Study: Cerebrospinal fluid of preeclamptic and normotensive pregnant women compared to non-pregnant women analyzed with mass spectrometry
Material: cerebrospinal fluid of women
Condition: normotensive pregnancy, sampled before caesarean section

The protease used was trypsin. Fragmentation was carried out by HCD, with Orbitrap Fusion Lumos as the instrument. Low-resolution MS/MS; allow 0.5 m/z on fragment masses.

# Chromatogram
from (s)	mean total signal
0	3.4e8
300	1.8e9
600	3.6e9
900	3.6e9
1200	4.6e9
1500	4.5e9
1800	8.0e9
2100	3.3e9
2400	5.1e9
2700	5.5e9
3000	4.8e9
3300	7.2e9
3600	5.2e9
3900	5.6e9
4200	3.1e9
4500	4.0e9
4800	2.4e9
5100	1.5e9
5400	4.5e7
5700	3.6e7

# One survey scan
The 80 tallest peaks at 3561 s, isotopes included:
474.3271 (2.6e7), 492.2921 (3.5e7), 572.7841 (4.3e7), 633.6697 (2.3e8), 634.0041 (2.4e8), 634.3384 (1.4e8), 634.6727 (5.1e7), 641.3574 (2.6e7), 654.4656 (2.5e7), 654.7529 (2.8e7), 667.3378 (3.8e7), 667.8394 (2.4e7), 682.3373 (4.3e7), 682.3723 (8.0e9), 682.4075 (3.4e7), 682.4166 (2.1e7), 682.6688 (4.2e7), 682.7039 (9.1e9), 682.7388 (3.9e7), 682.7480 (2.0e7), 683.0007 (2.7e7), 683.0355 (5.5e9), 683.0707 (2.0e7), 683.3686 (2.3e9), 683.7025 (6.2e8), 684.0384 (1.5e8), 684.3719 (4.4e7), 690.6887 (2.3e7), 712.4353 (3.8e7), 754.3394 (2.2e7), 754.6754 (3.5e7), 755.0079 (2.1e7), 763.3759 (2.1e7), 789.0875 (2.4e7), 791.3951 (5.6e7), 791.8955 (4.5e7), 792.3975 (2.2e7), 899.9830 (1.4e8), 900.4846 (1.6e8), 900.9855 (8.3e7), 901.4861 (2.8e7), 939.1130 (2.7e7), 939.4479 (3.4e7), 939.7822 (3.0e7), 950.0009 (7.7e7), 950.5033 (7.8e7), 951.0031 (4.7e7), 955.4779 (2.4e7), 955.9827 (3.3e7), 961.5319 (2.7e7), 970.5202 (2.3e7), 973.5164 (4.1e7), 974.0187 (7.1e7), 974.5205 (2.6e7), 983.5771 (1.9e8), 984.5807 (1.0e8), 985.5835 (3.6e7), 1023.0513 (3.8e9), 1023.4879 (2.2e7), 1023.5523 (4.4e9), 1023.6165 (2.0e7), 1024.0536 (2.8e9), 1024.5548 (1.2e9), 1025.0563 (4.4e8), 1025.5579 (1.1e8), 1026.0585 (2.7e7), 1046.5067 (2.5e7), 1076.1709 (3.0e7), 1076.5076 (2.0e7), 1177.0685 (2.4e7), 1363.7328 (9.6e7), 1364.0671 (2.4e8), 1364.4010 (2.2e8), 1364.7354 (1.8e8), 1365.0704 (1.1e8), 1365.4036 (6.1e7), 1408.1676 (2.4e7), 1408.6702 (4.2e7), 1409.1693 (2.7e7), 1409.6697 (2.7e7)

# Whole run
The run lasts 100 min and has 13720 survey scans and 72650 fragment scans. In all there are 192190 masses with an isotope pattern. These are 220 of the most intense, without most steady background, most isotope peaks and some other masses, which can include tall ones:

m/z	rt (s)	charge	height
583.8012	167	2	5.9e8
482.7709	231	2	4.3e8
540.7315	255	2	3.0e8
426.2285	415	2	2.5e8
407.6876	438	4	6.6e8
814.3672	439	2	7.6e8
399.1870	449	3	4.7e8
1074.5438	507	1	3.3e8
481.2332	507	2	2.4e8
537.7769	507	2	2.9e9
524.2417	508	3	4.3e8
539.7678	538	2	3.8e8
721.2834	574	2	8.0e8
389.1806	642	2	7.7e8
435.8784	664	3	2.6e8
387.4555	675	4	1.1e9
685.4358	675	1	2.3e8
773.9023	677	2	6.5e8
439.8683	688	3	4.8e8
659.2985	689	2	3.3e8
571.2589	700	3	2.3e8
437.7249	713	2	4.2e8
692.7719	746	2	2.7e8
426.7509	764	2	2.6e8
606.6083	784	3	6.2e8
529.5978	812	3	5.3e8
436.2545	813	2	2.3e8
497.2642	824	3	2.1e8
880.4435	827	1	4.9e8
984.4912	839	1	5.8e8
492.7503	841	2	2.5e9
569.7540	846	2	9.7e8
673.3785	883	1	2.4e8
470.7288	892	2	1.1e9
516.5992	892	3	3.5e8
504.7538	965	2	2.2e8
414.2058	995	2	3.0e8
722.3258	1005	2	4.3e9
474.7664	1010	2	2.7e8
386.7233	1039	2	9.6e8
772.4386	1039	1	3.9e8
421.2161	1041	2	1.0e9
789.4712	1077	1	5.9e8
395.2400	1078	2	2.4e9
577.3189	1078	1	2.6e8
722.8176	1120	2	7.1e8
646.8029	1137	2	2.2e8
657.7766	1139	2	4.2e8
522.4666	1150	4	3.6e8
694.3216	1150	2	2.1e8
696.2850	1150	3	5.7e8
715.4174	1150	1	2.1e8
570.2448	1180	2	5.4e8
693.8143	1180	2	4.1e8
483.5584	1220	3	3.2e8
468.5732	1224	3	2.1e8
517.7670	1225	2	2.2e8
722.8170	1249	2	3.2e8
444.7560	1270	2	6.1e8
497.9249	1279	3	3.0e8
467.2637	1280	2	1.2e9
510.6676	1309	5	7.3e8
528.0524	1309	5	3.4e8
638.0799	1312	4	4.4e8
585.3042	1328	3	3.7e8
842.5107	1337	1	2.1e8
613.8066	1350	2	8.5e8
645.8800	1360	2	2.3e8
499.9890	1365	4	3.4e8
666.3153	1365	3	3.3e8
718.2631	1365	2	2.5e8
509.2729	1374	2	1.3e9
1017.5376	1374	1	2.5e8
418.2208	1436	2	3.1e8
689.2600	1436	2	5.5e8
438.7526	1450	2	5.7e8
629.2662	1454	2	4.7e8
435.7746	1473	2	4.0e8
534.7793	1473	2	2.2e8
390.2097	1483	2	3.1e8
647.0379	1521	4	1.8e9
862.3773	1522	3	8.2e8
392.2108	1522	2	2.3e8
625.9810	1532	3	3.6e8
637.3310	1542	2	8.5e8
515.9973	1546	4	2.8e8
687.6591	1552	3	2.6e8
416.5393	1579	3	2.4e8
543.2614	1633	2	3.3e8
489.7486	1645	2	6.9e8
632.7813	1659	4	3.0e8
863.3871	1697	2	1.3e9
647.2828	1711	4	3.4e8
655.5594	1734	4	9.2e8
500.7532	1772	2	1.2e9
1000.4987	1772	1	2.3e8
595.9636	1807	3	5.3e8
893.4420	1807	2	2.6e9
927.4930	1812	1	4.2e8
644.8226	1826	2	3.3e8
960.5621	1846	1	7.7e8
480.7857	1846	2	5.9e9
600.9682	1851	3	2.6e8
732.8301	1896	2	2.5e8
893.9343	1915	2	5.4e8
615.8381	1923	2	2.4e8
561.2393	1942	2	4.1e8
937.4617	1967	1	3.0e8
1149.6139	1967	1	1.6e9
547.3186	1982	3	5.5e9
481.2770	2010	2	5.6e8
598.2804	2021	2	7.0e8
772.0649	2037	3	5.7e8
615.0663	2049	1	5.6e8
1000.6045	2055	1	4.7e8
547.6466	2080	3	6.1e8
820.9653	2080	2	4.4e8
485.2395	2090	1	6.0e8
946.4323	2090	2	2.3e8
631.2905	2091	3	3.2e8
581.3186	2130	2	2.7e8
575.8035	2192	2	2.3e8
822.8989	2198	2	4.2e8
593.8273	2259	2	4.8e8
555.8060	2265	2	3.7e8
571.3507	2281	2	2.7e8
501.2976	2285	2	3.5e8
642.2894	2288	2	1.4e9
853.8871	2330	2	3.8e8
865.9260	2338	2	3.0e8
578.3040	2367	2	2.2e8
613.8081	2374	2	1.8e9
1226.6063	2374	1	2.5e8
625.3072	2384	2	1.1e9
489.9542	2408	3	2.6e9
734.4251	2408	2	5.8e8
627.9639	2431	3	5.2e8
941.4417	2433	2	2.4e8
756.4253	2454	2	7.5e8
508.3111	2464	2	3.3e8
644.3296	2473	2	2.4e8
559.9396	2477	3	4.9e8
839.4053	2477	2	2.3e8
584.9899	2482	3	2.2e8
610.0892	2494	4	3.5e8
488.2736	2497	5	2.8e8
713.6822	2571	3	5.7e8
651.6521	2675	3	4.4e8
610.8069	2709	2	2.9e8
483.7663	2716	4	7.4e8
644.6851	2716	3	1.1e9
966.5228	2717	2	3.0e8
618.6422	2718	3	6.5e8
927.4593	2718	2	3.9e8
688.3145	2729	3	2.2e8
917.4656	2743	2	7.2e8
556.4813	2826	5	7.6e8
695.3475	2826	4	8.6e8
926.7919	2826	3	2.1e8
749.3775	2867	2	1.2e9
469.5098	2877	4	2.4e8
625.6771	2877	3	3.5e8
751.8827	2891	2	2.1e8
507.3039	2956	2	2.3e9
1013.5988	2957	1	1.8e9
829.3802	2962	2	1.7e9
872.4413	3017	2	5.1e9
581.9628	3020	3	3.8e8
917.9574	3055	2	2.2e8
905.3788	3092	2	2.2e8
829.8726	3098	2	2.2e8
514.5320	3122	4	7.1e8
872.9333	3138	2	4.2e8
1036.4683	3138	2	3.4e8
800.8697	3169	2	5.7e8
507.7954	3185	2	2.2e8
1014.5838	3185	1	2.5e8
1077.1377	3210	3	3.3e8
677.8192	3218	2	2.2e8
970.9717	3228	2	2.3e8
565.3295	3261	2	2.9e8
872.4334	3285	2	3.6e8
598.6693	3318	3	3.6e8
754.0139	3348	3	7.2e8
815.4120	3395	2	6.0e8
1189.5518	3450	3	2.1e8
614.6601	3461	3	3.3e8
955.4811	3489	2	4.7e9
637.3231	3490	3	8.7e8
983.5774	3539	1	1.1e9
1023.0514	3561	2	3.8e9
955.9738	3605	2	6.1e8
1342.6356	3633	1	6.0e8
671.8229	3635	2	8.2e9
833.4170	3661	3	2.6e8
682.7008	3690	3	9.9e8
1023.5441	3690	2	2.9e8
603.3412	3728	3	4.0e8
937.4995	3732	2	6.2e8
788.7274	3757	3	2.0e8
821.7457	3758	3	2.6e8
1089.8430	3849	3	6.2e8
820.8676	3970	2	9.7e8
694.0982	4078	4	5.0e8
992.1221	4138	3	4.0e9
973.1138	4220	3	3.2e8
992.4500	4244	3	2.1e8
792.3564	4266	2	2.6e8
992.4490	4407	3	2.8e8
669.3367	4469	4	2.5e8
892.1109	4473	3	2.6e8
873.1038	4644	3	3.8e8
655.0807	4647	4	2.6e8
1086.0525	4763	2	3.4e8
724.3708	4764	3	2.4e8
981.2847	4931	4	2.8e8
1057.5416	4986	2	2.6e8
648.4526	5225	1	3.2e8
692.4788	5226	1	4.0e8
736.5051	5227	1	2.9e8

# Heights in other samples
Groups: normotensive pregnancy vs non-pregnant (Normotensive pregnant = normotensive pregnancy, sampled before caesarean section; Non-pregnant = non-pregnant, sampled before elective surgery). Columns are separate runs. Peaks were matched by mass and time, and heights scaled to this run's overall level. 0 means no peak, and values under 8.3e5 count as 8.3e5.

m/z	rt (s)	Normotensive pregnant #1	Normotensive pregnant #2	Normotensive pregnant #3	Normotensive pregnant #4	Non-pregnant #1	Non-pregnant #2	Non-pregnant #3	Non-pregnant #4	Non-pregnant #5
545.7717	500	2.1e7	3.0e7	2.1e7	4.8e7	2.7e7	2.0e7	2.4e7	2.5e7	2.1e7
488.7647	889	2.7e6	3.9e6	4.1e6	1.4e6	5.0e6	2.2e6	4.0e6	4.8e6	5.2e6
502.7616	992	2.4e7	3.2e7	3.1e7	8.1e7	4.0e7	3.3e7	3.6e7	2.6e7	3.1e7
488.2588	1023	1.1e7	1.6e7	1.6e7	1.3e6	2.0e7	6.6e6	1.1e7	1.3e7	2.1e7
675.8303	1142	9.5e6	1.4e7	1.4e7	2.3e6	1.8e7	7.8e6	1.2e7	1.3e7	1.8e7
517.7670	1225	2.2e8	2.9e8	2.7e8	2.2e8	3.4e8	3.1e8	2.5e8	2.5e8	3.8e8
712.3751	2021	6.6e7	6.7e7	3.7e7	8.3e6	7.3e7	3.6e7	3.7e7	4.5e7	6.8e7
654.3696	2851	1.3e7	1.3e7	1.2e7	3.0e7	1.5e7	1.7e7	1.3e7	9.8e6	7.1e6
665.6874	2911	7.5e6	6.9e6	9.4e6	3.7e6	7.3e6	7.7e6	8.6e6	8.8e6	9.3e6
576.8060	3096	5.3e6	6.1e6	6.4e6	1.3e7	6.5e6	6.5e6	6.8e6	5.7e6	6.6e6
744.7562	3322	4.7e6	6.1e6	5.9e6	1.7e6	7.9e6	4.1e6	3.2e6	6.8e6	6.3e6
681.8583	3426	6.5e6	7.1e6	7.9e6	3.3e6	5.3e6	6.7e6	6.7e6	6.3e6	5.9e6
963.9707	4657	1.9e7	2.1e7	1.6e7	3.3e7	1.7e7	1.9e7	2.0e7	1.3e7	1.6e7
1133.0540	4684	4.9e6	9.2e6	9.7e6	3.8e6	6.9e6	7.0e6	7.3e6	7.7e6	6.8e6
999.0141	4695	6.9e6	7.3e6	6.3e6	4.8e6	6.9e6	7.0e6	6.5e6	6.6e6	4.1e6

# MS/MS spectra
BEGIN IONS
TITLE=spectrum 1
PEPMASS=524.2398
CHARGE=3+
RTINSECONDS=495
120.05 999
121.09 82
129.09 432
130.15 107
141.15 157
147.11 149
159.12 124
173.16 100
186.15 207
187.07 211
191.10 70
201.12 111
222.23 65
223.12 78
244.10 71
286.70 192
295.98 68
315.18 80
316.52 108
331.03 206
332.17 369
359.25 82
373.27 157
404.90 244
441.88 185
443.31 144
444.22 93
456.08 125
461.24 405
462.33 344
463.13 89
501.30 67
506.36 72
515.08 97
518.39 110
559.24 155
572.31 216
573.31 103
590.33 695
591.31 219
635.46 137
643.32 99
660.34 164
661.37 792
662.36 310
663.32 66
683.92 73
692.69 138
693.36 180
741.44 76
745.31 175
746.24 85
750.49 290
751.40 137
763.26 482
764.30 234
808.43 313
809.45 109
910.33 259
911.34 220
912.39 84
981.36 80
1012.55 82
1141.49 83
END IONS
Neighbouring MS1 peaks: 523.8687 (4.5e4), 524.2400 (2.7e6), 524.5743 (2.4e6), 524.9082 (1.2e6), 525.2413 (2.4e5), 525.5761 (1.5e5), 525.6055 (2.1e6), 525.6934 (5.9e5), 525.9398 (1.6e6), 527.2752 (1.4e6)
Identified fragments: 120.05 [F immonium]; 129.09 [y1-H2O]; 147.11 [y1]; 159.12 [a2]; 187.07 [b2]; 295.98 [y5 2+]; 315.18 [y3-NH3]; 332.17 [y3]; 373.27 [b7-H2O 2+]; 404.90 [y7 2+]; 456.08 [y8 2+ or b8 2+]; 461.24 [y4]; 518.39 [precursor-H2O 3+]; 559.24 [b5]; 572.31 [y5-H2O]; 590.33 [y5]; 591.31 [y5 M+1]; 635.46 [y11 2+]; 643.32 [y6-H2O or b6-NH3]; 660.34 [b6]; 661.37 [y6]; 662.36 [y6 M+1]; 683.92 [y12-H2O 2+]; 692.69 [y12 2+]; 741.44 [y13-H2O 2+]; 745.31 [b7-H2O]; 746.24 [b7-H2O M+1]; 750.49 [y13 2+]; 763.26 [b7]; 764.30 [b7 M+1]; 808.43 [y7]; 809.45 [y7 M+1]; 910.33 [b8]; 981.36 [b9]; 1012.55 [y9]; 1141.49 [y10]
Best hit: ADDKETCFAEEGKK (secure)

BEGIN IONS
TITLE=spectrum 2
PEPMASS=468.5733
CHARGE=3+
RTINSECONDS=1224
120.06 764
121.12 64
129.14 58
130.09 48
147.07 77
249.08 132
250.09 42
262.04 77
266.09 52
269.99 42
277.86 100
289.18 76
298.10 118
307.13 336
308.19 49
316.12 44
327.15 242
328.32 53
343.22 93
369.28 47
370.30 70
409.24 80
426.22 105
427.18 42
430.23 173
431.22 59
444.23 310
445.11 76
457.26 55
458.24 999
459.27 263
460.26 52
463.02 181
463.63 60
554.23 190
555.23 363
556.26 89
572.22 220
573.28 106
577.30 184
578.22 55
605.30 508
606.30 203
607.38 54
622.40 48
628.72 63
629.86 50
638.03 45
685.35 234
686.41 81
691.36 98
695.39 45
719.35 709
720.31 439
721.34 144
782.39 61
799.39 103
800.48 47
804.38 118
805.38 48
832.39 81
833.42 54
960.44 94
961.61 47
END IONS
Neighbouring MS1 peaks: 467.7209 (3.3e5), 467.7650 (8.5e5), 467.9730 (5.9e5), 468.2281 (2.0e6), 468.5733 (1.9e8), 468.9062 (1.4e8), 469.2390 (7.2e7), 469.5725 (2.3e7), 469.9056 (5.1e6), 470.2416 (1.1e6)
Identified fragments: 120.06 [F immonium]; 147.07 [y1]; 289.18 [y2-H2O]; 307.13 [y2]; 327.15 [b3]; 343.22 [y5 2+]; 426.22 [y3-H2O]; 430.23 [a4]; 444.23 [y3]; 445.11 [y3 M+1]; 458.24 [b4]; 459.27 [b4 M+1]; 554.23 [y4-H2O]; 555.23 [y4-NH3]; 556.26 [y4-NH3 M+1]; 572.22 [y4]; 573.28 [y4 M+1]; 605.30 [b5]; 606.30 [b5 M+1]; 685.35 [y5]; 686.41 [y5 M+1]; 719.35 [b6]; 782.39 [y6-NH3]; 799.39 [y6]; 800.48 [y6 M+1]; 832.39 [b7]; 833.42 [b7 M+1]; 960.44 [b8]; 961.61 [b8 M+1]
Best hit: RLGMFNIQHC[Carbamidomethyl]K (secure)

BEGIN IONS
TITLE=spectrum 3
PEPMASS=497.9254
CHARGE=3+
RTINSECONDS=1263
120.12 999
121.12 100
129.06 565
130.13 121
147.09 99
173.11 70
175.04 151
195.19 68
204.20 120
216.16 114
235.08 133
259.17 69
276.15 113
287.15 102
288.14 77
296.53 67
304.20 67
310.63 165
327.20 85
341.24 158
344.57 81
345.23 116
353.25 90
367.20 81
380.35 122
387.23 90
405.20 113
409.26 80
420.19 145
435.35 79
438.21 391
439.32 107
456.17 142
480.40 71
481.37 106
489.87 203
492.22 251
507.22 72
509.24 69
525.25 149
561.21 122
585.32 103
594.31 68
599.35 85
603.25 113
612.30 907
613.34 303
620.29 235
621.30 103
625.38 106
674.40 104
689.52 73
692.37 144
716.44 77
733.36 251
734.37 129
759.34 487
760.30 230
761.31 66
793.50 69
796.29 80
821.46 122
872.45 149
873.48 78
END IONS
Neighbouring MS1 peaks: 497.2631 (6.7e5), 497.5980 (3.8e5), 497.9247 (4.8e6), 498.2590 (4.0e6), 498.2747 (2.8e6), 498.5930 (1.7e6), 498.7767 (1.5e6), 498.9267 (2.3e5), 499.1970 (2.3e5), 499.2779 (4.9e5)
Identified fragments: 120.12 [F immonium]; 129.06 [y1-H2O]; 147.09 [y1]; 173.11 [b3 2+]; 204.20 [y2]; 216.16 [b2]; 310.63 [b5 2+]; 341.24 [y3]; 345.23 [b3]; 367.20 [b6 2+]; 380.35 [y7 2+]; 420.19 [y4-H2O]; 438.21 [y4]; 439.32 [y4 M+1]; 492.22 [b4]; 507.22 [y5-H2O]; 525.25 [y5]; 594.31 [y6-H2O]; 603.25 [b5-NH3]; 612.30 [y6]; 613.34 [y6 M+1]; 620.29 [b5]; 621.30 [b5 M+1]; 716.44 [b6-NH3]; 733.36 [b6]; 734.37 [b6 M+1]; 759.34 [y7]; 760.30 [y7 M+1]; 872.45 [y8]; 873.48 [y8 M+1]
Best hit: SKEFQLFSSPHGK (secure)

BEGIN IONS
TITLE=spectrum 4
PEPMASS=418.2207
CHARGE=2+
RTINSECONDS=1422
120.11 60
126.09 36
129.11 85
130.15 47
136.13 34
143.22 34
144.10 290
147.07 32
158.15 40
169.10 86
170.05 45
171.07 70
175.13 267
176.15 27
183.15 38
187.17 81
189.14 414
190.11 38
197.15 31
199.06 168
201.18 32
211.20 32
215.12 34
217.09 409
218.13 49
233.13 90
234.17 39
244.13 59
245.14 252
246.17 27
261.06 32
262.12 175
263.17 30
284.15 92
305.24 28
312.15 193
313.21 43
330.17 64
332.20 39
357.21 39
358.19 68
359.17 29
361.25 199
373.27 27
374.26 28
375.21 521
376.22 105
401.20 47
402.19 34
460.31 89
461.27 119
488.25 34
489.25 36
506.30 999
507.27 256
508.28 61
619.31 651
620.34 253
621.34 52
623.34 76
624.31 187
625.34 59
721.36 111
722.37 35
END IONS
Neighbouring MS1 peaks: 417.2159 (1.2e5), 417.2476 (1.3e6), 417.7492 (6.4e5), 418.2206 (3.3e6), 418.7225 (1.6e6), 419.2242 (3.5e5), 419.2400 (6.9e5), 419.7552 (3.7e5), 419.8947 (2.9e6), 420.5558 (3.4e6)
Identified fragments: 158.15 [y1-NH3]; 175.13 [y1]; 189.14 [a2]; 199.06 [b2-H2O]; 217.09 [b2]; 244.13 [y2-H2O]; 245.14 [y2-NH3]; 262.12 [y2]; 312.15 [b3-H2O]; 330.17 [b3]; 357.21 [y3-H2O]; 358.19 [y3-NH3]; 375.21 [y3]; 376.22 [y3 M+1]; 461.27 [b4]; 488.25 [y4-H2O]; 489.25 [y4-NH3]; 506.30 [y4]; 507.27 [y4 M+1]; 619.31 [y5]; 620.34 [y5 M+1]
Best hit: DTLMISR (secure)

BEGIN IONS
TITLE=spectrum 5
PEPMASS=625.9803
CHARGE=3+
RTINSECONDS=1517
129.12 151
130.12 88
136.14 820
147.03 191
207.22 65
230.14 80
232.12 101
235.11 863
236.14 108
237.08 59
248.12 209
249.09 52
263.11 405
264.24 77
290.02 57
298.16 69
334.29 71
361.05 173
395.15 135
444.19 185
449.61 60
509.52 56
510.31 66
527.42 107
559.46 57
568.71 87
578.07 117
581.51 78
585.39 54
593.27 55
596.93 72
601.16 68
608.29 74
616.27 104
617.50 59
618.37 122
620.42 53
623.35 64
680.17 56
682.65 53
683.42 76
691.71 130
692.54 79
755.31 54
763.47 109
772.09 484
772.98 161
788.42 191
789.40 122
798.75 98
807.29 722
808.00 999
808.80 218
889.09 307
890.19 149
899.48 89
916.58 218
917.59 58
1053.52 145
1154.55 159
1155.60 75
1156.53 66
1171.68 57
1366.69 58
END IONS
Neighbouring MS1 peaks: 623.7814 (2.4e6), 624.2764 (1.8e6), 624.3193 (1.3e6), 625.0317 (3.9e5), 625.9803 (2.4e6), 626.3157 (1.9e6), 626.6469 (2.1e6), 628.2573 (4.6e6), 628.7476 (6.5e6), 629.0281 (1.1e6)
Identified fragments: 129.12 [y1-H2O]; 136.14 [Y immonium]; 147.03 [y1]; 230.14 [y2-H2O]; 235.11 [a2]; 248.12 [y2]; 263.11 [b2]; 395.15 [y8 2+]; 444.19 [y4]; 527.42 [y10 2+]; 568.71 [y11-H2O 2+]; 578.07 [y11 2+]; 618.37 [y6]; 623.35 [b5]; 691.71 [y13 2+]; 772.09 [y14 2+]; 788.42 [y8]; 789.40 [y8 M+1]; 807.29 [y15 2+]; 889.09 [y16 2+]; 899.48 [y9-NH3]; 916.58 [y9]; 917.59 [y9 M+1]; 1053.52 [y10]; 1154.55 [y11]; 1155.60 [y11 M+1]
Best hit: VYAC[Carbamidomethyl]EVTHQGLSSPVTK (secure)

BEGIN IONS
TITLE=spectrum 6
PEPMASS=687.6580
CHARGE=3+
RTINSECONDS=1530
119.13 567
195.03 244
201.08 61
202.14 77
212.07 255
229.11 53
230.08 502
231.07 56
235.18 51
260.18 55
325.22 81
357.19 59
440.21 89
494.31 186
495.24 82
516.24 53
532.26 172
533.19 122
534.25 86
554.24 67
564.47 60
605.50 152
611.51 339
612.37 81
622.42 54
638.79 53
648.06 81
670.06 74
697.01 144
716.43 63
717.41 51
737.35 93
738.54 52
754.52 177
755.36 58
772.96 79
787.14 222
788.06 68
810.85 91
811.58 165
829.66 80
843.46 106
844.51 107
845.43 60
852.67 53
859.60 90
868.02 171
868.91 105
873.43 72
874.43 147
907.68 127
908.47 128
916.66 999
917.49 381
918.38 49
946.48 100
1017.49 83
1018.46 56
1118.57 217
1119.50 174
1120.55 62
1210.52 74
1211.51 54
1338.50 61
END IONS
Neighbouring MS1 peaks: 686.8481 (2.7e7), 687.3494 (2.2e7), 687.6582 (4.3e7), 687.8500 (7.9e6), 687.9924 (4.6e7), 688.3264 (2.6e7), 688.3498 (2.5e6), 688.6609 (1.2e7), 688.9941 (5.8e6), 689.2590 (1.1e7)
Identified fragments: 202.14 [a2]; 212.07 [b2-H2O]; 230.08 [b2]; 260.18 [y2]; 494.31 [y4]; 495.24 [y4 M+1]; 554.24 [b5]; 611.51 [y15 3+]; 622.42 [y5]; 697.01 [y11 2+]; 737.35 [y6]; 738.54 [y6 M+1]; 754.52 [y12 2+]; 810.85 [y13 2+]; 868.02 [y14 2+]; 874.43 [y7]; 916.66 [y15 2+]; 1118.57 [y9]; 1119.50 [y9 M+1]
Best hit: TQPNLDNC[Carbamidomethyl]PFHDQPHLK (secure)

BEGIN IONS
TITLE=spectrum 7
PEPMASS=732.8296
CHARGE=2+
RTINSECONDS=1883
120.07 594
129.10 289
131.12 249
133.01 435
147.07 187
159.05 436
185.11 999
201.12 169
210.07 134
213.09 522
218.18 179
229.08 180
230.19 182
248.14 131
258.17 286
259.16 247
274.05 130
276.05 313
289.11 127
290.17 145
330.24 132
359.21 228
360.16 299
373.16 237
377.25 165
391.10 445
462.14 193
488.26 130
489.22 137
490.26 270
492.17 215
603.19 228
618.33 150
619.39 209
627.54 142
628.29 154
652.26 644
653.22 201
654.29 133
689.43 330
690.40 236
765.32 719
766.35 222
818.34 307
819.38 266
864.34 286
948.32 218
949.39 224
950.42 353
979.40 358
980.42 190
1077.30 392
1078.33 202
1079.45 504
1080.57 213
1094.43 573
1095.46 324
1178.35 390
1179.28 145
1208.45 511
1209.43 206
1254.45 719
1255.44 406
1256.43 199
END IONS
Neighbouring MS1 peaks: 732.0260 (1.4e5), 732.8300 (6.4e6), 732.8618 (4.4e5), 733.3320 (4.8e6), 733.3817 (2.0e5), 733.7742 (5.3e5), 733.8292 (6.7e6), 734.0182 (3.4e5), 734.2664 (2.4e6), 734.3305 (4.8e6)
Identified fragments: 129.10 [y1-H2O]; 131.12 [a2]; 147.07 [y1]; 159.05 [b2]; 201.12 [y2-NH3]; 218.18 [y2]; 230.19 [a3]; 258.17 [b3]; 289.11 [y3]; 359.21 [a4]; 360.16 [y4]; 488.26 [a5]; 489.22 [y5]; 618.33 [y6]; 689.43 [y7 or y13 2+]; 818.34 [y8]; 949.39 [y9]
Best hit: SAVEEMEAEEAAAK (probable)

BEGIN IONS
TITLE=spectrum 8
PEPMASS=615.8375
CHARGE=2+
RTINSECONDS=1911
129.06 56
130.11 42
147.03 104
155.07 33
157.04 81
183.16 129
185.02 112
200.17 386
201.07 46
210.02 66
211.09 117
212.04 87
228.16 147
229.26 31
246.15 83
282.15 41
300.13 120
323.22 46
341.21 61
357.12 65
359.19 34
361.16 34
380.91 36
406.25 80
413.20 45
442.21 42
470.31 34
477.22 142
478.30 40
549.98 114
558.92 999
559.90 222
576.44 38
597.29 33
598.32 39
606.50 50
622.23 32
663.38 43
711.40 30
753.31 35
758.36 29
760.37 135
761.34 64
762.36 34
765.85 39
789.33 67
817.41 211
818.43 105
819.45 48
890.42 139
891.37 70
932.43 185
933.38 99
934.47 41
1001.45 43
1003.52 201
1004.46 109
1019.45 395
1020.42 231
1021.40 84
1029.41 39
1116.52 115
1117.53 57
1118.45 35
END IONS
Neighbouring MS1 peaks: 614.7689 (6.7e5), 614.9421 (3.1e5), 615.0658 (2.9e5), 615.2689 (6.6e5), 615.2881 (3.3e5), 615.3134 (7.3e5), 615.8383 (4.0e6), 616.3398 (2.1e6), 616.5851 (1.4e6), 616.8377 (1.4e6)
Identified fragments: 129.06 [y1-H2O]; 147.03 [y1]; 200.17 [a2]; 210.02 [b2-H2O]; 211.09 [b2-NH3]; 228.16 [b2 or y2-H2O]; 246.15 [y2]; 323.22 [b3-H2O]; 341.21 [b3]; 361.16 [y3]; 442.21 [b4]; 549.98 [y10-H2O 2+]; 558.92 [y10 2+]; 789.33 [y7]; 890.42 [y8]; 891.37 [y8 M+1]; 1003.52 [y9]; 1004.46 [y9 M+1]; 1116.52 [y10]; 1117.53 [y10 M+1]
Best hit: NILTSNNIDVK (secure)

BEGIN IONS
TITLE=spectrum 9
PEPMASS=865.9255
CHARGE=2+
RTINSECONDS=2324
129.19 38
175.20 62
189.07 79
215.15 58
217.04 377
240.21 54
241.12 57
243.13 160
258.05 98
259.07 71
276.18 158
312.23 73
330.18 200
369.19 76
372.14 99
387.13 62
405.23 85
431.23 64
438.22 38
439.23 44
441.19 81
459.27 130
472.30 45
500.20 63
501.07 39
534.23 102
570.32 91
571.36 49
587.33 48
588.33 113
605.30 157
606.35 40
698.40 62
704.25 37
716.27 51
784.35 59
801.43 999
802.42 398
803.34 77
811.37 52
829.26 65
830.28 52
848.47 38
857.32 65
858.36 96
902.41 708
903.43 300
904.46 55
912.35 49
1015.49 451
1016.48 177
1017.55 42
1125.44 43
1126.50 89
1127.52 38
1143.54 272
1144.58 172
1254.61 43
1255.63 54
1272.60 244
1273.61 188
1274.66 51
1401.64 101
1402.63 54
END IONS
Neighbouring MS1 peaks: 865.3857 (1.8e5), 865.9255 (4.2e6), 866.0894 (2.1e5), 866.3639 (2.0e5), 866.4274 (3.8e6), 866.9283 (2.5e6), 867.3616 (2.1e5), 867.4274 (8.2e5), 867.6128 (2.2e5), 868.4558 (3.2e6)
Identified fragments: 175.20 [y1]; 189.07 [a2]; 217.04 [b2]; 258.05 [y2-H2O]; 276.18 [y2]; 312.23 [b3-H2O]; 330.18 [b3]; 387.13 [y3-H2O]; 405.23 [y3]; 431.23 [a4]; 441.19 [b4-H2O]; 459.27 [b4]; 534.23 [y4]; 570.32 [b5-H2O]; 587.33 [y5-H2O]; 588.33 [b5 or y5-NH3]; 605.30 [y5]; 606.35 [y5 M+1]; 698.40 [b6-H2O]; 704.25 [y6]; 716.27 [b6]; 784.35 [y7-NH3]; 801.43 [y7]; 802.42 [y7 M+1]; 811.37 [b7-H2O]; 829.26 [b7]; 902.41 [y8]; 903.43 [y8 M+1]; 912.35 [b8-H2O]; 1015.49 [y9]; 1016.48 [y9 M+1]; 1126.50 [b10]; 1127.52 [b10 M+1]; 1143.54 [y10]; 1144.58 [y10 M+1]; 1254.61 [y11-H2O]; 1255.63 [y11-NH3]; 1272.60 [y11]; 1273.61 [y11 M+1]; 1401.64 [y12]; 1402.63 [y12 M+1]
Best hit: SELEEQLTPVAEETR (secure)

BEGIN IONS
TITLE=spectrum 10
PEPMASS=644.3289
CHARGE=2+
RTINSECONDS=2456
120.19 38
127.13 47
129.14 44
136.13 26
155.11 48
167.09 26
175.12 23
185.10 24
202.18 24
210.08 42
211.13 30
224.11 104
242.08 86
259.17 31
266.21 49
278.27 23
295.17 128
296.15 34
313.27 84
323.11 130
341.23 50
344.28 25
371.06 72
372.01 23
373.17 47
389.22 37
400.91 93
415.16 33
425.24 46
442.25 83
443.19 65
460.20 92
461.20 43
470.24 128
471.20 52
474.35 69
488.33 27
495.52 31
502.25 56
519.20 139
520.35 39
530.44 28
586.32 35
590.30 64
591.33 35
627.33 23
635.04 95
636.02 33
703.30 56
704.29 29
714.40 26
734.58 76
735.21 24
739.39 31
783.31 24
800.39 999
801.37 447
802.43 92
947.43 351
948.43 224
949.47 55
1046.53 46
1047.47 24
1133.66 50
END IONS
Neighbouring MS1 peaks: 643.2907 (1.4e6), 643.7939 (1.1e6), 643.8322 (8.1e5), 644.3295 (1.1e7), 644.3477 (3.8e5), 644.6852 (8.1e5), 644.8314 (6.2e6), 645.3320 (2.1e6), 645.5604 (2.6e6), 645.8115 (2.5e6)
Identified fragments: 120.19 [F immonium]; 127.13 [a2]; 155.11 [b2]; 175.12 [y1]; 224.11 [b3-H2O]; 242.08 [b3]; 313.27 [a4]; 323.11 [b4-H2O]; 341.23 [b4]; 400.91 [y7 2+]; 460.20 [a5]; 470.24 [b5-H2O]; 474.35 [y8 2+]; 488.33 [b5]; 502.25 [y4-NH3]; 519.20 [y4]; 520.35 [y4 M+1]; 590.30 [y5]; 635.04 [precursor-H2O 2+]; 703.30 [y6]; 704.29 [y6 M+1]; 783.31 [y7-NH3]; 800.39 [y7]; 801.37 [y7 M+1]; 947.43 [y8]; 948.43 [y8 M+1]; 1046.53 [y9]; 1047.47 [y9 M+1]; 1133.66 [y10]
Best hit: GPSVFPLAPC[Carbamidomethyl]SR (secure)

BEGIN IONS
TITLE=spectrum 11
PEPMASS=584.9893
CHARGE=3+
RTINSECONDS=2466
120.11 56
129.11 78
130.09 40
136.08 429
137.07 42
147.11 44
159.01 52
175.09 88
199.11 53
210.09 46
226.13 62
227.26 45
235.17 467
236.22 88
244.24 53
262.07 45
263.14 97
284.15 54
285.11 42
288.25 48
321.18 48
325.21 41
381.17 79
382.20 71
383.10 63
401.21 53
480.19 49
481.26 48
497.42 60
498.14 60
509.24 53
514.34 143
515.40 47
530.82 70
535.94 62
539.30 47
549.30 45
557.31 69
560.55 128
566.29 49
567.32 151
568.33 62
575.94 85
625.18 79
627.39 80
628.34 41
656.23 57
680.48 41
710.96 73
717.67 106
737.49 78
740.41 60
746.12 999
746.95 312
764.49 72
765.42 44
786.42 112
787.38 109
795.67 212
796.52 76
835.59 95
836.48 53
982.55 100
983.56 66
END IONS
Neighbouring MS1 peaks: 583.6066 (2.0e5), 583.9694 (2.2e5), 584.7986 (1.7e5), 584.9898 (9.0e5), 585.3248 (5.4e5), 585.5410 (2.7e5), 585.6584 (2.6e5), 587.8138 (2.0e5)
Identified fragments: 120.11 [F immonium]; 136.08 [Y immonium]; 175.09 [y1]; 235.17 [a2]; 263.14 [b2]; 288.25 [y2]; 401.21 [y3]; 514.34 [y4]; 515.40 [y4 M+1]; 560.55 [y9 2+]; 627.39 [y5]; 628.34 [y5 M+1]; 717.67 [y12 2+]; 746.12 [y13 2+]; 764.49 [y6]; 765.42 [y6 M+1]; 786.42 [y14-H2O 2+]; 795.67 [y14 2+]; 835.59 [y7]; 836.48 [y7 M+1]; 982.55 [y8]; 983.56 [y8 M+1]
Best hit: YVGGQEHFAHLLILR (secure)

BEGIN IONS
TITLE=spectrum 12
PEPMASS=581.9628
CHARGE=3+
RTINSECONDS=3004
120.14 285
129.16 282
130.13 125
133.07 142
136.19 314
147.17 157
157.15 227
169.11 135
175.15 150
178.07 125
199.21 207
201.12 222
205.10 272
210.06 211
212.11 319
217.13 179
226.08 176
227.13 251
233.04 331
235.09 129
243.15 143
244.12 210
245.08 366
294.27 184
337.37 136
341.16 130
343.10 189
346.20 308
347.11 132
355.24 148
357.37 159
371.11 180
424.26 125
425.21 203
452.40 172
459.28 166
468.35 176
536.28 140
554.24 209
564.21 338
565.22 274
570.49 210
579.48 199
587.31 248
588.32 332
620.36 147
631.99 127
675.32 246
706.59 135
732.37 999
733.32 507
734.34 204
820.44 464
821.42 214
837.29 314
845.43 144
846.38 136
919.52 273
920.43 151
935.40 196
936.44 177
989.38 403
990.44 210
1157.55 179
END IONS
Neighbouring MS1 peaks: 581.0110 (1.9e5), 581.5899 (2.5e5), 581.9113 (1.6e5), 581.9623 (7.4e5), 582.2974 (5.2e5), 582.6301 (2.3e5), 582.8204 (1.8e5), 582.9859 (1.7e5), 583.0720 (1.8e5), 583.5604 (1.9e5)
Identified fragments: 136.19 [Y immonium]; 157.15 [y1-H2O]; 175.15 [y1]; 205.10 [a2]; 233.04 [b2]; 346.20 [b3]; 425.21 [y3]; 459.28 [b4]; 579.48 [y11 2+]; 587.31 [b5]; 588.32 [y4]; 675.32 [y5]; 732.37 [y6]; 733.32 [y6 M+1]; 845.43 [y7]; 989.38 [y9]; 990.44 [y9 M+1]; 1157.55 [y11]
Best hit: TMLLQPAGSLGSYSYR (secure)

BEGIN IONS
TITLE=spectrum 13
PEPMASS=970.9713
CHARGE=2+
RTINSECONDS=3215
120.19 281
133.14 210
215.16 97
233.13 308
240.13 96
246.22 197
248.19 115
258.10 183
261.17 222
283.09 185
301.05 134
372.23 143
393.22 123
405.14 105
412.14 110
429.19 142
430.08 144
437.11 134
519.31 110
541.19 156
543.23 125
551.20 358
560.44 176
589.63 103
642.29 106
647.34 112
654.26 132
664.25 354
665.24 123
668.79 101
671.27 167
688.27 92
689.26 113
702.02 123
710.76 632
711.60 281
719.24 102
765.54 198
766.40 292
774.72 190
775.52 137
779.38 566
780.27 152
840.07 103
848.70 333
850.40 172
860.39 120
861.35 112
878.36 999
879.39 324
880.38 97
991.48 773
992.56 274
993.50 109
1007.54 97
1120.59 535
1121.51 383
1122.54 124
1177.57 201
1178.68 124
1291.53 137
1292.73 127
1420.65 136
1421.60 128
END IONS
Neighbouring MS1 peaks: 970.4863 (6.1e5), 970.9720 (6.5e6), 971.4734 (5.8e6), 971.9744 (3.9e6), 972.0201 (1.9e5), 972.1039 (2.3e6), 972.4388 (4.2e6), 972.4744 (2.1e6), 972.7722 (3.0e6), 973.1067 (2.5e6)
Identified fragments: 120.19 [F immonium]; 133.14 [y1]; 246.22 [y2]; 393.22 [y3]; 437.11 [b4]; 551.20 [b5]; 647.34 [b6-NH3]; 664.25 [b6]; 665.24 [b6 M+1]; 710.76 [b13 2+]; 779.38 [b7]; 780.27 [b7 M+1]; 848.70 [b15 2+]; 860.39 [b8-H2O]; 878.36 [b8]; 879.39 [b8 M+1]; 991.48 [b9]; 992.56 [b9 M+1]; 1120.59 [b10]; 1121.51 [b10 M+1]; 1177.57 [b11]; 1178.68 [b11 M+1]; 1291.53 [b12]; 1420.65 [b13]; 1421.60 [b13 M+1]
Best hit: LGEHNIDVLEGNEQFIN (secure)

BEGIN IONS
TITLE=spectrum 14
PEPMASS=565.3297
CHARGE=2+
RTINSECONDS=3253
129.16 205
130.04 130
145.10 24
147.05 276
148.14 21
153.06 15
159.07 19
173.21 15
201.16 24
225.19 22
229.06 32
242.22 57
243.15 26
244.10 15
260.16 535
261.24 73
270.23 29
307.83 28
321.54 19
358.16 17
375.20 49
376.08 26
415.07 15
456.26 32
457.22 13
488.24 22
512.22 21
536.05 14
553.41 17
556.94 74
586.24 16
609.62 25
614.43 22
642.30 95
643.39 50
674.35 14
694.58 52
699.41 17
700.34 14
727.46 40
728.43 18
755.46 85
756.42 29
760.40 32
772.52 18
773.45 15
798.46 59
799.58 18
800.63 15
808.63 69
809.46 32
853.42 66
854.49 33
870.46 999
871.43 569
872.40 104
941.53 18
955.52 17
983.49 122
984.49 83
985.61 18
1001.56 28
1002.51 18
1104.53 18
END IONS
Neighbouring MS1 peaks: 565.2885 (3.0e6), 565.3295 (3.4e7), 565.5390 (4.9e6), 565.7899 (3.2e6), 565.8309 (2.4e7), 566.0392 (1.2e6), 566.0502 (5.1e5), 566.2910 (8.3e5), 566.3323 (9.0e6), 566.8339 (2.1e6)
Identified fragments: 129.16 [a1 or y1-H2O]; 147.05 [y1]; 159.07 [W immonium]; 260.16 [y2]; 270.23 [b2]; 375.20 [y3]; 456.26 [b3]; 457.22 [b3 M+1]; 488.24 [y4]; 614.43 [a4]; 642.30 [b4]; 643.39 [b4 M+1]; 727.46 [a5]; 755.46 [b5]; 756.42 [b5 M+1]; 853.42 [b6-NH3]; 854.49 [b6-NH3 M+1]; 870.46 [b6]; 871.43 [b6 M+1]; 983.49 [b7]; 984.49 [b7 M+1]
Best hit: RLWWLDLK (secure)

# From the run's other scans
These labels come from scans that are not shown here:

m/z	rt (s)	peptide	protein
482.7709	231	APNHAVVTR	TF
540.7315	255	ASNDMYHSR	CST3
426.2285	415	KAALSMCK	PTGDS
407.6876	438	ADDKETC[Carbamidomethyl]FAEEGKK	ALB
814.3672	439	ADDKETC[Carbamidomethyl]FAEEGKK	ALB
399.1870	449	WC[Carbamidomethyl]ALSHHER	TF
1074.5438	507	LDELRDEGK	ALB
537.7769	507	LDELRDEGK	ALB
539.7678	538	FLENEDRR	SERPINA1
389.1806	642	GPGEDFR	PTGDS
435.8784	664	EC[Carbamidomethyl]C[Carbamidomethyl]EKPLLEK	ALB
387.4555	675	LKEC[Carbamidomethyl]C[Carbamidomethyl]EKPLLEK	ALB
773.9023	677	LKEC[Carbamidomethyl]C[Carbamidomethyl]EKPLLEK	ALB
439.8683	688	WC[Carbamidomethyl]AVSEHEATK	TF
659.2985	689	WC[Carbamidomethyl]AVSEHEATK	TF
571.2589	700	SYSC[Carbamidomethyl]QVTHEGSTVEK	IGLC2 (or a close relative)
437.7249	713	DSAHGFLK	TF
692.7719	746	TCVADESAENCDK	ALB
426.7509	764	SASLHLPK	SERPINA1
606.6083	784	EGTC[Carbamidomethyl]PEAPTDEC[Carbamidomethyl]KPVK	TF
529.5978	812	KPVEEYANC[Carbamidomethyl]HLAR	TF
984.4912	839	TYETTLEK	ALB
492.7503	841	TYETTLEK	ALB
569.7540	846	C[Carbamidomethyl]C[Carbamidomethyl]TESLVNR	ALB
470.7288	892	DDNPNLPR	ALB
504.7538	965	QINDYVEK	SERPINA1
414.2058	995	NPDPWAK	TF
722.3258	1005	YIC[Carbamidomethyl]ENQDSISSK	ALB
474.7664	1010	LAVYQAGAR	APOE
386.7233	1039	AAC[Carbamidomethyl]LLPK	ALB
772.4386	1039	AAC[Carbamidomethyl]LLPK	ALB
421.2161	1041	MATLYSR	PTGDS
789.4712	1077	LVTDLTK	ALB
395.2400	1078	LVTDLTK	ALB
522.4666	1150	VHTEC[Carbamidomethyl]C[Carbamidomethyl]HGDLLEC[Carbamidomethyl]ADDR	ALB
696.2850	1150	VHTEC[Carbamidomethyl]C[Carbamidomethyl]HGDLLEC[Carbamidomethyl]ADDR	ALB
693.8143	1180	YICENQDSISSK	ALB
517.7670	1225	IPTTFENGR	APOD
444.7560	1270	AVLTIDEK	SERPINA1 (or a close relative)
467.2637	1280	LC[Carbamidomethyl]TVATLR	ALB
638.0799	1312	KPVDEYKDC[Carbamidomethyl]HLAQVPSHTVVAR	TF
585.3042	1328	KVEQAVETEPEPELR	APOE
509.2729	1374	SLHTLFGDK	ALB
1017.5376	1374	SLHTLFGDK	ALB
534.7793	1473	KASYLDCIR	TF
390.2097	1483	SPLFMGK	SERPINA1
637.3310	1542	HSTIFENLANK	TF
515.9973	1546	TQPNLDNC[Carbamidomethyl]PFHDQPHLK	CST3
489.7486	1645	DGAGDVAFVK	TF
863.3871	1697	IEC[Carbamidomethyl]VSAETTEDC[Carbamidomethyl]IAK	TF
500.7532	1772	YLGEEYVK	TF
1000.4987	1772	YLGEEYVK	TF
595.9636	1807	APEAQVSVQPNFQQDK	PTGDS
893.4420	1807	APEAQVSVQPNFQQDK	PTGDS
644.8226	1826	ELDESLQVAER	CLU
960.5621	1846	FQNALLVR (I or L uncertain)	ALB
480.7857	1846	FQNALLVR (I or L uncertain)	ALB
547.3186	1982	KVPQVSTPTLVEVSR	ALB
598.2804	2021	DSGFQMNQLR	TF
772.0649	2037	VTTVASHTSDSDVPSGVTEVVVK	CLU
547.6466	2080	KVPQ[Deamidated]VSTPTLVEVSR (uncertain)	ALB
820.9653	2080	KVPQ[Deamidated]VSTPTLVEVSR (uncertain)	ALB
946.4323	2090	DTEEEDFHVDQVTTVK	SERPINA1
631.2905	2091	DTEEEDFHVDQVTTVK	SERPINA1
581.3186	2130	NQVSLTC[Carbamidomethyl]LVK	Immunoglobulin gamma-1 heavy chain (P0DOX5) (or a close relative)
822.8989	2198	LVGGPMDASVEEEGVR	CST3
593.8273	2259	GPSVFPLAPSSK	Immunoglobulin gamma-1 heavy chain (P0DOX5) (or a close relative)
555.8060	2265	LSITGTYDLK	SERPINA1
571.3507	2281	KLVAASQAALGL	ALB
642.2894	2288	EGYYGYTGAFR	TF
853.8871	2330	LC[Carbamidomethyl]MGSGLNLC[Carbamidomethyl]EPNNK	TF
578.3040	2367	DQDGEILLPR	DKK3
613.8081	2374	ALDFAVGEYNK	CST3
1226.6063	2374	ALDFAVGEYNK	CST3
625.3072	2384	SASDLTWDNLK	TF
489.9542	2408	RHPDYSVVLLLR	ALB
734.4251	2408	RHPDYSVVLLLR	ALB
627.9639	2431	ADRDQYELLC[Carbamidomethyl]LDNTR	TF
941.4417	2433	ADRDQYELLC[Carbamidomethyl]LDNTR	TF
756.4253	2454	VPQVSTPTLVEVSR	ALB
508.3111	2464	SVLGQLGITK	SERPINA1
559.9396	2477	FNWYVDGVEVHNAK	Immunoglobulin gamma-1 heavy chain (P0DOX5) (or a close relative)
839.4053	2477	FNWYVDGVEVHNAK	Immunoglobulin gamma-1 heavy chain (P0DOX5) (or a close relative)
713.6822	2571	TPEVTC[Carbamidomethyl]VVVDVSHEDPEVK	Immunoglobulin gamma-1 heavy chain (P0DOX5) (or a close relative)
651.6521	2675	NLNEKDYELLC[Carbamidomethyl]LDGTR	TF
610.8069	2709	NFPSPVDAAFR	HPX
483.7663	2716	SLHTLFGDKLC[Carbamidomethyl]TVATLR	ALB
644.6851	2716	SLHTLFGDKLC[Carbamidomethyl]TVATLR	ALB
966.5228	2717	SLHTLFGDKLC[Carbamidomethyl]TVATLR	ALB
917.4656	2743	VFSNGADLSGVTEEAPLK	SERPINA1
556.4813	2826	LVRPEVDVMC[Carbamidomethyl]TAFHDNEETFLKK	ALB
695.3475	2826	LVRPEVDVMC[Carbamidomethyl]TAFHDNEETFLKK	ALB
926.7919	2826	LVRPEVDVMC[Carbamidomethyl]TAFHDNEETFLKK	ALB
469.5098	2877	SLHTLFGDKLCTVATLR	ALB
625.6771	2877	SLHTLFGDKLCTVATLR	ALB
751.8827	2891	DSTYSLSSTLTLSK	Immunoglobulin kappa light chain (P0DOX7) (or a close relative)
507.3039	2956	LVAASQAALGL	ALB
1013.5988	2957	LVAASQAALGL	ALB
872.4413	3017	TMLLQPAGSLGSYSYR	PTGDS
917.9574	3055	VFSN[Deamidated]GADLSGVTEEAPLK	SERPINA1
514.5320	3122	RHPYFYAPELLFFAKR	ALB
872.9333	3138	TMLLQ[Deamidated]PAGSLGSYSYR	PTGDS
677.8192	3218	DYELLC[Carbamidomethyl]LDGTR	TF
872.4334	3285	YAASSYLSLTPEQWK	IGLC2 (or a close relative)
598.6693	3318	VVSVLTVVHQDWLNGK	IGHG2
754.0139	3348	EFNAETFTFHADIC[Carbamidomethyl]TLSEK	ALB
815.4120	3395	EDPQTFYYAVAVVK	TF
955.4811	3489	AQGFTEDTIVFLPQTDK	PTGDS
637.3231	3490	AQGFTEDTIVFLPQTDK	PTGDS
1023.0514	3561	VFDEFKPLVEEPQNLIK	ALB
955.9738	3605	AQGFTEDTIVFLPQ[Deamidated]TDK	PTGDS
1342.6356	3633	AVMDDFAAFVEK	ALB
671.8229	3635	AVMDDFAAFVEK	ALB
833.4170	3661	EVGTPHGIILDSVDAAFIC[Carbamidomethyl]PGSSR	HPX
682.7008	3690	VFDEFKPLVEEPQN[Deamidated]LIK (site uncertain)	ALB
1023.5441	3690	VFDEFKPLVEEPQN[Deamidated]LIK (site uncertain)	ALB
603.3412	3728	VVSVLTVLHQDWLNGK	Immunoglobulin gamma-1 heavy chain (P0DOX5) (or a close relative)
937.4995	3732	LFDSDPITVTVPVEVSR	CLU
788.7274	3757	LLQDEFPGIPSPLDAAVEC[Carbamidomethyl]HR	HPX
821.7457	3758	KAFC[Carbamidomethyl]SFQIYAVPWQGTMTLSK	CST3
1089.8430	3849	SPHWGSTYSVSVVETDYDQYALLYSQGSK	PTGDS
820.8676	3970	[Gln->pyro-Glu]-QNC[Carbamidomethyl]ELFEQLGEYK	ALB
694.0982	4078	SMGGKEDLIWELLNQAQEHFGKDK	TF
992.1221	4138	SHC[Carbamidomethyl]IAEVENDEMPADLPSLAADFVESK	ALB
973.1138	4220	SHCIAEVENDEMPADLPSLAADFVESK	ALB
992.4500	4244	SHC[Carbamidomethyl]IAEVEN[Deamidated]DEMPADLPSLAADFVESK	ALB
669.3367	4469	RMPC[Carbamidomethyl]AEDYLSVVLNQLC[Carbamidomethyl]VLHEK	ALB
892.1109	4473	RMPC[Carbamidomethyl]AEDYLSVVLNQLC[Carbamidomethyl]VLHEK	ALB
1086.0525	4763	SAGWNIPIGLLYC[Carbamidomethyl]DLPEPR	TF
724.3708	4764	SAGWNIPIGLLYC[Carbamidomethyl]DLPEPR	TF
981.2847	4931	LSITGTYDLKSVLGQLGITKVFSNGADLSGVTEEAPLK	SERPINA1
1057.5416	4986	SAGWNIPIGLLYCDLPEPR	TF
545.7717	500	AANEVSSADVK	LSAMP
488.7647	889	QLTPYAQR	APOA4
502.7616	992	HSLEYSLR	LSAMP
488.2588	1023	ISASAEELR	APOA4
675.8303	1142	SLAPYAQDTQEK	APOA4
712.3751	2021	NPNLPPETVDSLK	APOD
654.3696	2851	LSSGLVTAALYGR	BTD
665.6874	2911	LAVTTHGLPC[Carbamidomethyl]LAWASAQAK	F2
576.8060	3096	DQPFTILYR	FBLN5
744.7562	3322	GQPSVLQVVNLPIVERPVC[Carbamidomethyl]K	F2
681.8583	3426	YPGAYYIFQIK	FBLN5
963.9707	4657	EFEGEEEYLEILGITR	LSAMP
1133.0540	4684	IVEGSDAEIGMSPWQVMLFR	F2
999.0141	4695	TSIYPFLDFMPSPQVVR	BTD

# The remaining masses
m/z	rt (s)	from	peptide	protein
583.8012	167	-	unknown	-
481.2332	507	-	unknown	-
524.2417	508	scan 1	ADDKETCFAEEGKK	ALB
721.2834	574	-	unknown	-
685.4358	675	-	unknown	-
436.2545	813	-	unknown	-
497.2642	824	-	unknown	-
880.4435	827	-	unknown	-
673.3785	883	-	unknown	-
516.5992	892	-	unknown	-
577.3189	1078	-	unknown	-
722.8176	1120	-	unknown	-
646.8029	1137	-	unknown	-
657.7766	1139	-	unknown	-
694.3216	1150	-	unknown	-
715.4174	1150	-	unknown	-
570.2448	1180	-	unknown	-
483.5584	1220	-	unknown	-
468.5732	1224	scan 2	RLGMFNIQHC[Carbamidomethyl]K	SERPINA1
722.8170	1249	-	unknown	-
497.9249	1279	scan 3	SKEFQLFSSPHGK	TF
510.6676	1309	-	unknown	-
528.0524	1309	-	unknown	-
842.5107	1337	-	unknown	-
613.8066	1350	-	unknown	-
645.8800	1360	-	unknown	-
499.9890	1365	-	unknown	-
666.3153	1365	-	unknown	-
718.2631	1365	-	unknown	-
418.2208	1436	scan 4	DTLMISR	Immunoglobulin gamma-1 heavy chain (P0DOX5) (or a close relative)
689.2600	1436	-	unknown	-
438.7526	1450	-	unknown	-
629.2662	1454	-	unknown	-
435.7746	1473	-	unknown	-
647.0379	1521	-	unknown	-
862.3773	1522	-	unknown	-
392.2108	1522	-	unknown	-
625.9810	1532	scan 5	VYAC[Carbamidomethyl]EVTHQGLSSPVTK	Immunoglobulin kappa light chain (P0DOX7) (or a close relative)
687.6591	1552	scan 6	TQPNLDNC[Carbamidomethyl]PFHDQPHLK	CST3
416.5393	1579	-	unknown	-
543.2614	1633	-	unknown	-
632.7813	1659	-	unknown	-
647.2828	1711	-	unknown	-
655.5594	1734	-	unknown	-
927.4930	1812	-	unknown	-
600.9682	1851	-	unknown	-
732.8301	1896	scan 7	SAVEEMEAEEAAAK	DKK3
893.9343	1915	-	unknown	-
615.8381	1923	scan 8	NILTSNNIDVK	APOD
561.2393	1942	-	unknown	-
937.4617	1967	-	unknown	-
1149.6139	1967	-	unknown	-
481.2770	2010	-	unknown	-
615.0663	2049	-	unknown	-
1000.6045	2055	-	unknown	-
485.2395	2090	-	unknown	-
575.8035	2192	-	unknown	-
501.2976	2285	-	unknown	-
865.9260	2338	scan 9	SELEEQLTPVAEETR	APOE
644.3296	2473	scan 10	GPSVFPLAPC[Carbamidomethyl]SR	IGHG3 (or a close relative)
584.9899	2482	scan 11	YVGGQEHFAHLLILR	ORM1
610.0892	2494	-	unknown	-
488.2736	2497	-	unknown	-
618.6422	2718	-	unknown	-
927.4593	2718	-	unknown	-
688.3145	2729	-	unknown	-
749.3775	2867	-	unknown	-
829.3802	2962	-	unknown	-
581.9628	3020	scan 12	TMLLQPAGSLGSYSYR	PTGDS
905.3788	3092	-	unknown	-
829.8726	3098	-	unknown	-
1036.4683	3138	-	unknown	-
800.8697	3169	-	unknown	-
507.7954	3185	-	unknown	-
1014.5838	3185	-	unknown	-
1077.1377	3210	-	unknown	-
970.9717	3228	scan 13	LGEHNIDVLEGNEQFIN	Trypsin (P00761) of Sus scrofa, a contaminant
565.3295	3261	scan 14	RLWWLDLK	HPX
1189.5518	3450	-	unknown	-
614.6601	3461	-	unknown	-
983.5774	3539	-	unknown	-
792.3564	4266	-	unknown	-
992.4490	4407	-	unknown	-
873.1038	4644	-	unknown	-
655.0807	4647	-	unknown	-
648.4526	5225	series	probably an ethoxylated polymer, in a series 44.026 Da apart in neutral mass	-
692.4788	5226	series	probably an ethoxylated polymer, in a series 44.026 Da apart in neutral mass	-
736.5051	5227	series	probably an ethoxylated polymer, in a series 44.026 Da apart in neutral mass	-

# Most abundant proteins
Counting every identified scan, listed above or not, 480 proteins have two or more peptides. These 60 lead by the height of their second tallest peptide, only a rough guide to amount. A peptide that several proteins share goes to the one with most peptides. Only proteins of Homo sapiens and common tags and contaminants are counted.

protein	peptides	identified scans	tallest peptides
Albumin (ALB, P02768)	250	1854	1.0e10 8.2e9 8.0e9
Prostaglandin-H2 D-isomerase (PTGDS, P41222)	42	254	5.1e9 4.7e9 2.6e9
Cystatin-C (CST3, P01034)	39	230	2.7e9 1.8e9 4.2e8
Serotransferrin (TF, P02787)	164	600	1.6e9 1.4e9 1.3e9
Alpha-1-antitrypsin (SERPINA1, P01009)	62	205	7.2e8 6.1e8 3.8e8
Clusterin (CLU, P10909)	44	112	6.2e8 5.7e8 3.3e8
Immunoglobulin gamma-1 heavy chain (P0DOX5)	46	147	5.7e8 4.9e8 4.8e8
Apolipoprotein E (APOE, P02649)	32	84	4.5e8 3.7e8 3.2e8
Trypsin (P00761, Sus scrofa), a common contaminant	15	52	1.7e9 3.5e8 2.3e8
Hemopexin (HPX, P02790)	36	93	2.9e8 2.9e8 2.6e8
Hemoglobin subunit alpha (HBA1, P69905)	7	33	3.1e8 2.8e8 1.7e8
Immunoglobulin lambda constant 2 (IGLC2, P0DOY2) (or a close relative)	10	29	3.6e8 2.3e8 1.1e8
Dickkopf-related protein 3 (DKK3, Q9UBP4)	28	80	2.5e8 2.2e8 1.3e8
Apolipoprotein D (APOD, P05090)	12	34	2.4e8 2.2e8 1.3e8
Immunoglobulin kappa light chain (P0DOX7)	25	89	3.6e8 2.1e8 1.3e8
Immunoglobulin heavy constant gamma 3 (IGHG3, P01860)	15	46	2.4e8 2.0e8 4.3e7
Haptoglobin (HP, P00738)	36	85	1.9e8 1.8e8 1.5e8
Beta-2-microglobulin (B2M, P61769)	10	28	3.6e8 1.7e8 1.4e8
Hemoglobin subunit beta (HBB, P68871)	10	21	2.0e8 1.7e8 1.5e8
Complement C3 (C3, P01024)	140	343	1.5e8 1.5e8 1.3e8
Angiotensinogen (AGT, P01019)	32	84	1.7e8 1.5e8 1.1e8
Alpha-1-acid glycoprotein 1 (ORM1, P02763)	19	51	2.2e8 1.5e8 8.9e7
Gelsolin (GSN, P06396)	54	117	1.5e8 1.4e8 9.4e7
Alpha-1-antichymotrypsin (SERPINA3, P01011)	24	48	1.6e8 1.4e8 1.3e8
Apolipoprotein A-I (APOA1, P02647)	30	51	1.5e8 1.2e8 8.5e7
Secretogranin-1 (CHGB, P05060)	82	158	1.1e8 1.1e8 7.6e7
Chromogranin-A (CHGA, P10645)	40	92	1.2e8 1.1e8 8.3e7
Pigment epithelium-derived factor (SERPINF1, P36955)	27	45	1.5e8 1.1e8 1.0e8
Immunoglobulin heavy constant gamma 2 (IGHG2, P01859)	11	28	3.6e8 1.1e8 6.3e7
Vitamin D-binding protein (GC, P02774)	44	103	1.7e8 1.0e8 8.9e7
Alpha-2-HS-glycoprotein (AHSG, P02765)	19	73	1.1e8 1.0e8 6.3e7
Amyloid beta precursor like protein 1 (APLP1, P51693)	28	70	9.4e7 9.2e7 6.1e7
Neurosecretory protein VGF (VGF, O15240)	48	71	1.1e8 8.9e7 3.7e7
Alpha-2-macroglobulin (A2M, P01023)	89	189	9.4e7 8.7e7 8.3e7
Ceruloplasmin (CP, P00450)	72	157	1.3e8 8.7e7 8.6e7
Immunoglobulin heavy constant alpha 1 (IGHA1, P01876)	17	47	7.2e7 6.6e7 4.8e7
Kallikrein-6 (KLK6, Q92876)	15	36	1.1e8 6.5e7 3.8e7
Alpha-1B-glycoprotein (A1BG, P04217)	15	31	7.6e7 6.5e7 6.2e7
Vitronectin (VTN, P04004)	15	30	5.9e7 5.9e7 4.9e7
Complement C4-B (C4B, P0C0L5)	84	153	9.4e7 5.8e7 5.6e7
Beta-Ala-His dipeptidase (CNDP1, Q96KN2)	26	47	8.9e7 5.8e7 3.5e7
Alpha-1-acid glycoprotein 2 (ORM2, P19652)	7	20	1.1e8 5.2e7 1.2e7
Osteopontin (SPP1, P10451)	30	73	9.9e7 5.1e7 4.3e7
Zinc-alpha-2-glycoprotein (AZGP1, P25311)	17	31	1.4e8 5.1e7 2.1e7
Beta-1,4-glucuronyltransferase 1 (B4GAT1, O43505)	18	27	9.0e7 5.1e7 3.2e7
Transthyretin (TTR, P02766)	12	27	5.5e7 4.8e7 4.0e7
Neuronal cell adhesion molecule (NRCAM, Q92823)	47	91	6.9e7 4.4e7 3.8e7
Immunoglobulin kappa variable 3-20 (IGKV3-20, P01619)	5	9	5.1e7 4.4e7 1.5e6
Kininogen-1 (KNG1, P01042)	30	55	8.1e7 4.3e7 3.2e7
Superoxide dismutase [Cu-Zn] (SOD1, P00441)	12	26	6.1e7 4.1e7 3.3e7
Neural cell adhesion molecule L1-like protein (CHL1, O00533)	44	87	4.3e7 3.8e7 3.4e7
EGF-containing fibulin-like extracellular matrix protein 1 (EFEMP1, Q12805)	22	52	4.7e7 3.8e7 3.1e7
Fibulin-1 (FBLN1, P23142)	29	50	5.3e7 3.8e7 3.2e7
Neural cell adhesion molecule 1 (NCAM1, P13591)	29	53	3.9e7 3.7e7 2.6e7
Protein FAM3C (FAM3C, Q92520)	18	27	4.7e7 3.7e7 3.0e7
Fibronectin (FN1, P02751)	81	139	6.5e7 3.6e7 3.0e7
Complement factor B (CFB, P00751)	30	58	4.5e7 3.6e7 2.9e7
Plasma protease C1 inhibitor (SERPING1, P05155)	14	21	4.8e7 3.5e7 2.6e7
SPARC-like protein 1 (SPARCL1, Q14515)	59	132	5.1e7 3.3e7 3.1e7
Amyloid-beta precursor protein (APP, P05067)	29	43	4.1e7 3.3e7 3.1e7

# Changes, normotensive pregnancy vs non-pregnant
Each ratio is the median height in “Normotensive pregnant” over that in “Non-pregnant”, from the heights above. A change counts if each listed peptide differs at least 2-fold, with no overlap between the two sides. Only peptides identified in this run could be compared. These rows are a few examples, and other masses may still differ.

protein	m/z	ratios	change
Limbic system-associated membrane protein (LSAMP, Q13449)	502.7616, 545.7717, 963.9707	0.95, 1.1, 1.2	no clear difference
Fibulin-5 (FBLN5, Q9UBX5)	681.8583, 576.8060	1.1, 0.96	no clear difference
Biotinidase (BTD, P43251)	654.3696, 999.0141	1, 1	no clear difference
Apolipoprotein D (APOD, P05090)	517.7670, 712.3751	0.79, 1.1	no clear difference
Apolipoprotein A-IV (APOA4, P06727)	488.2588, 675.8303, 488.7647	1, 0.9, 0.69	no clear difference
Prothrombin (F2, P00734)	665.6874, 1133.0540, 744.7562	0.84, 1, 0.84	no clear difference

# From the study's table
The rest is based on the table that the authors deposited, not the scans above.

# Cerebrospinal fluid proteins in normotensive pregnant versus non-pregnant women

Cerebrospinal fluid was taken at spinal anaesthesia just before caesarean section in women with uncomplicated, normotensive pregnancies, and compared with CSF taken the same way from non-pregnant women having elective surgery. Most CSF protein comes from blood plasma, so changes in circulating proteins during pregnancy can show up in CSF.

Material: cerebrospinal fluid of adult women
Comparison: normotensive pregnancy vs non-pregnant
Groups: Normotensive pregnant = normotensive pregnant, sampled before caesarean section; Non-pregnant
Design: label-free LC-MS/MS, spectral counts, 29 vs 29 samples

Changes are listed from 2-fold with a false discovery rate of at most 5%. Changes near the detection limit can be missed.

Of 706 proteins compared, 5 were higher and 3 lower in “Normotensive pregnant” than in “Non-pregnant”.

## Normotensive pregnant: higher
Sex hormone-binding globulin (SHBG)  13-fold
Pregnancy zone protein (PZP)  5.8-fold
Thyroxine-binding globulin (SERPINA7)  2.9-fold

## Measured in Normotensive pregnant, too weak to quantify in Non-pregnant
Chorionic somatomammotropin hormone 1 (CSH1/CSH2)  29/29 replicates
Pregnancy-specific beta-1-glycoprotein 1 (PSG1)  26/29 replicates

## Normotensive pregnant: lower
Complement factor D (CFD)  4.1-fold
Procollagen C-endopeptidase enhancer 1 (PCOLCE)  3.9-fold
Histidine-rich glycoprotein (HRG)  3.2-fold

Several of the proteins higher in pregnancy are liver-made plasma proteins known to rise under the high oestrogen levels of pregnancy: sex hormone-binding globulin, pregnancy zone protein and thyroxine-binding globulin. Chorionic somatomammotropin (placental lactogen) and pregnancy-specific beta-1-glycoprotein 1 are placental products and were detected only in pregnant women, presumably reaching CSF from the maternal circulation.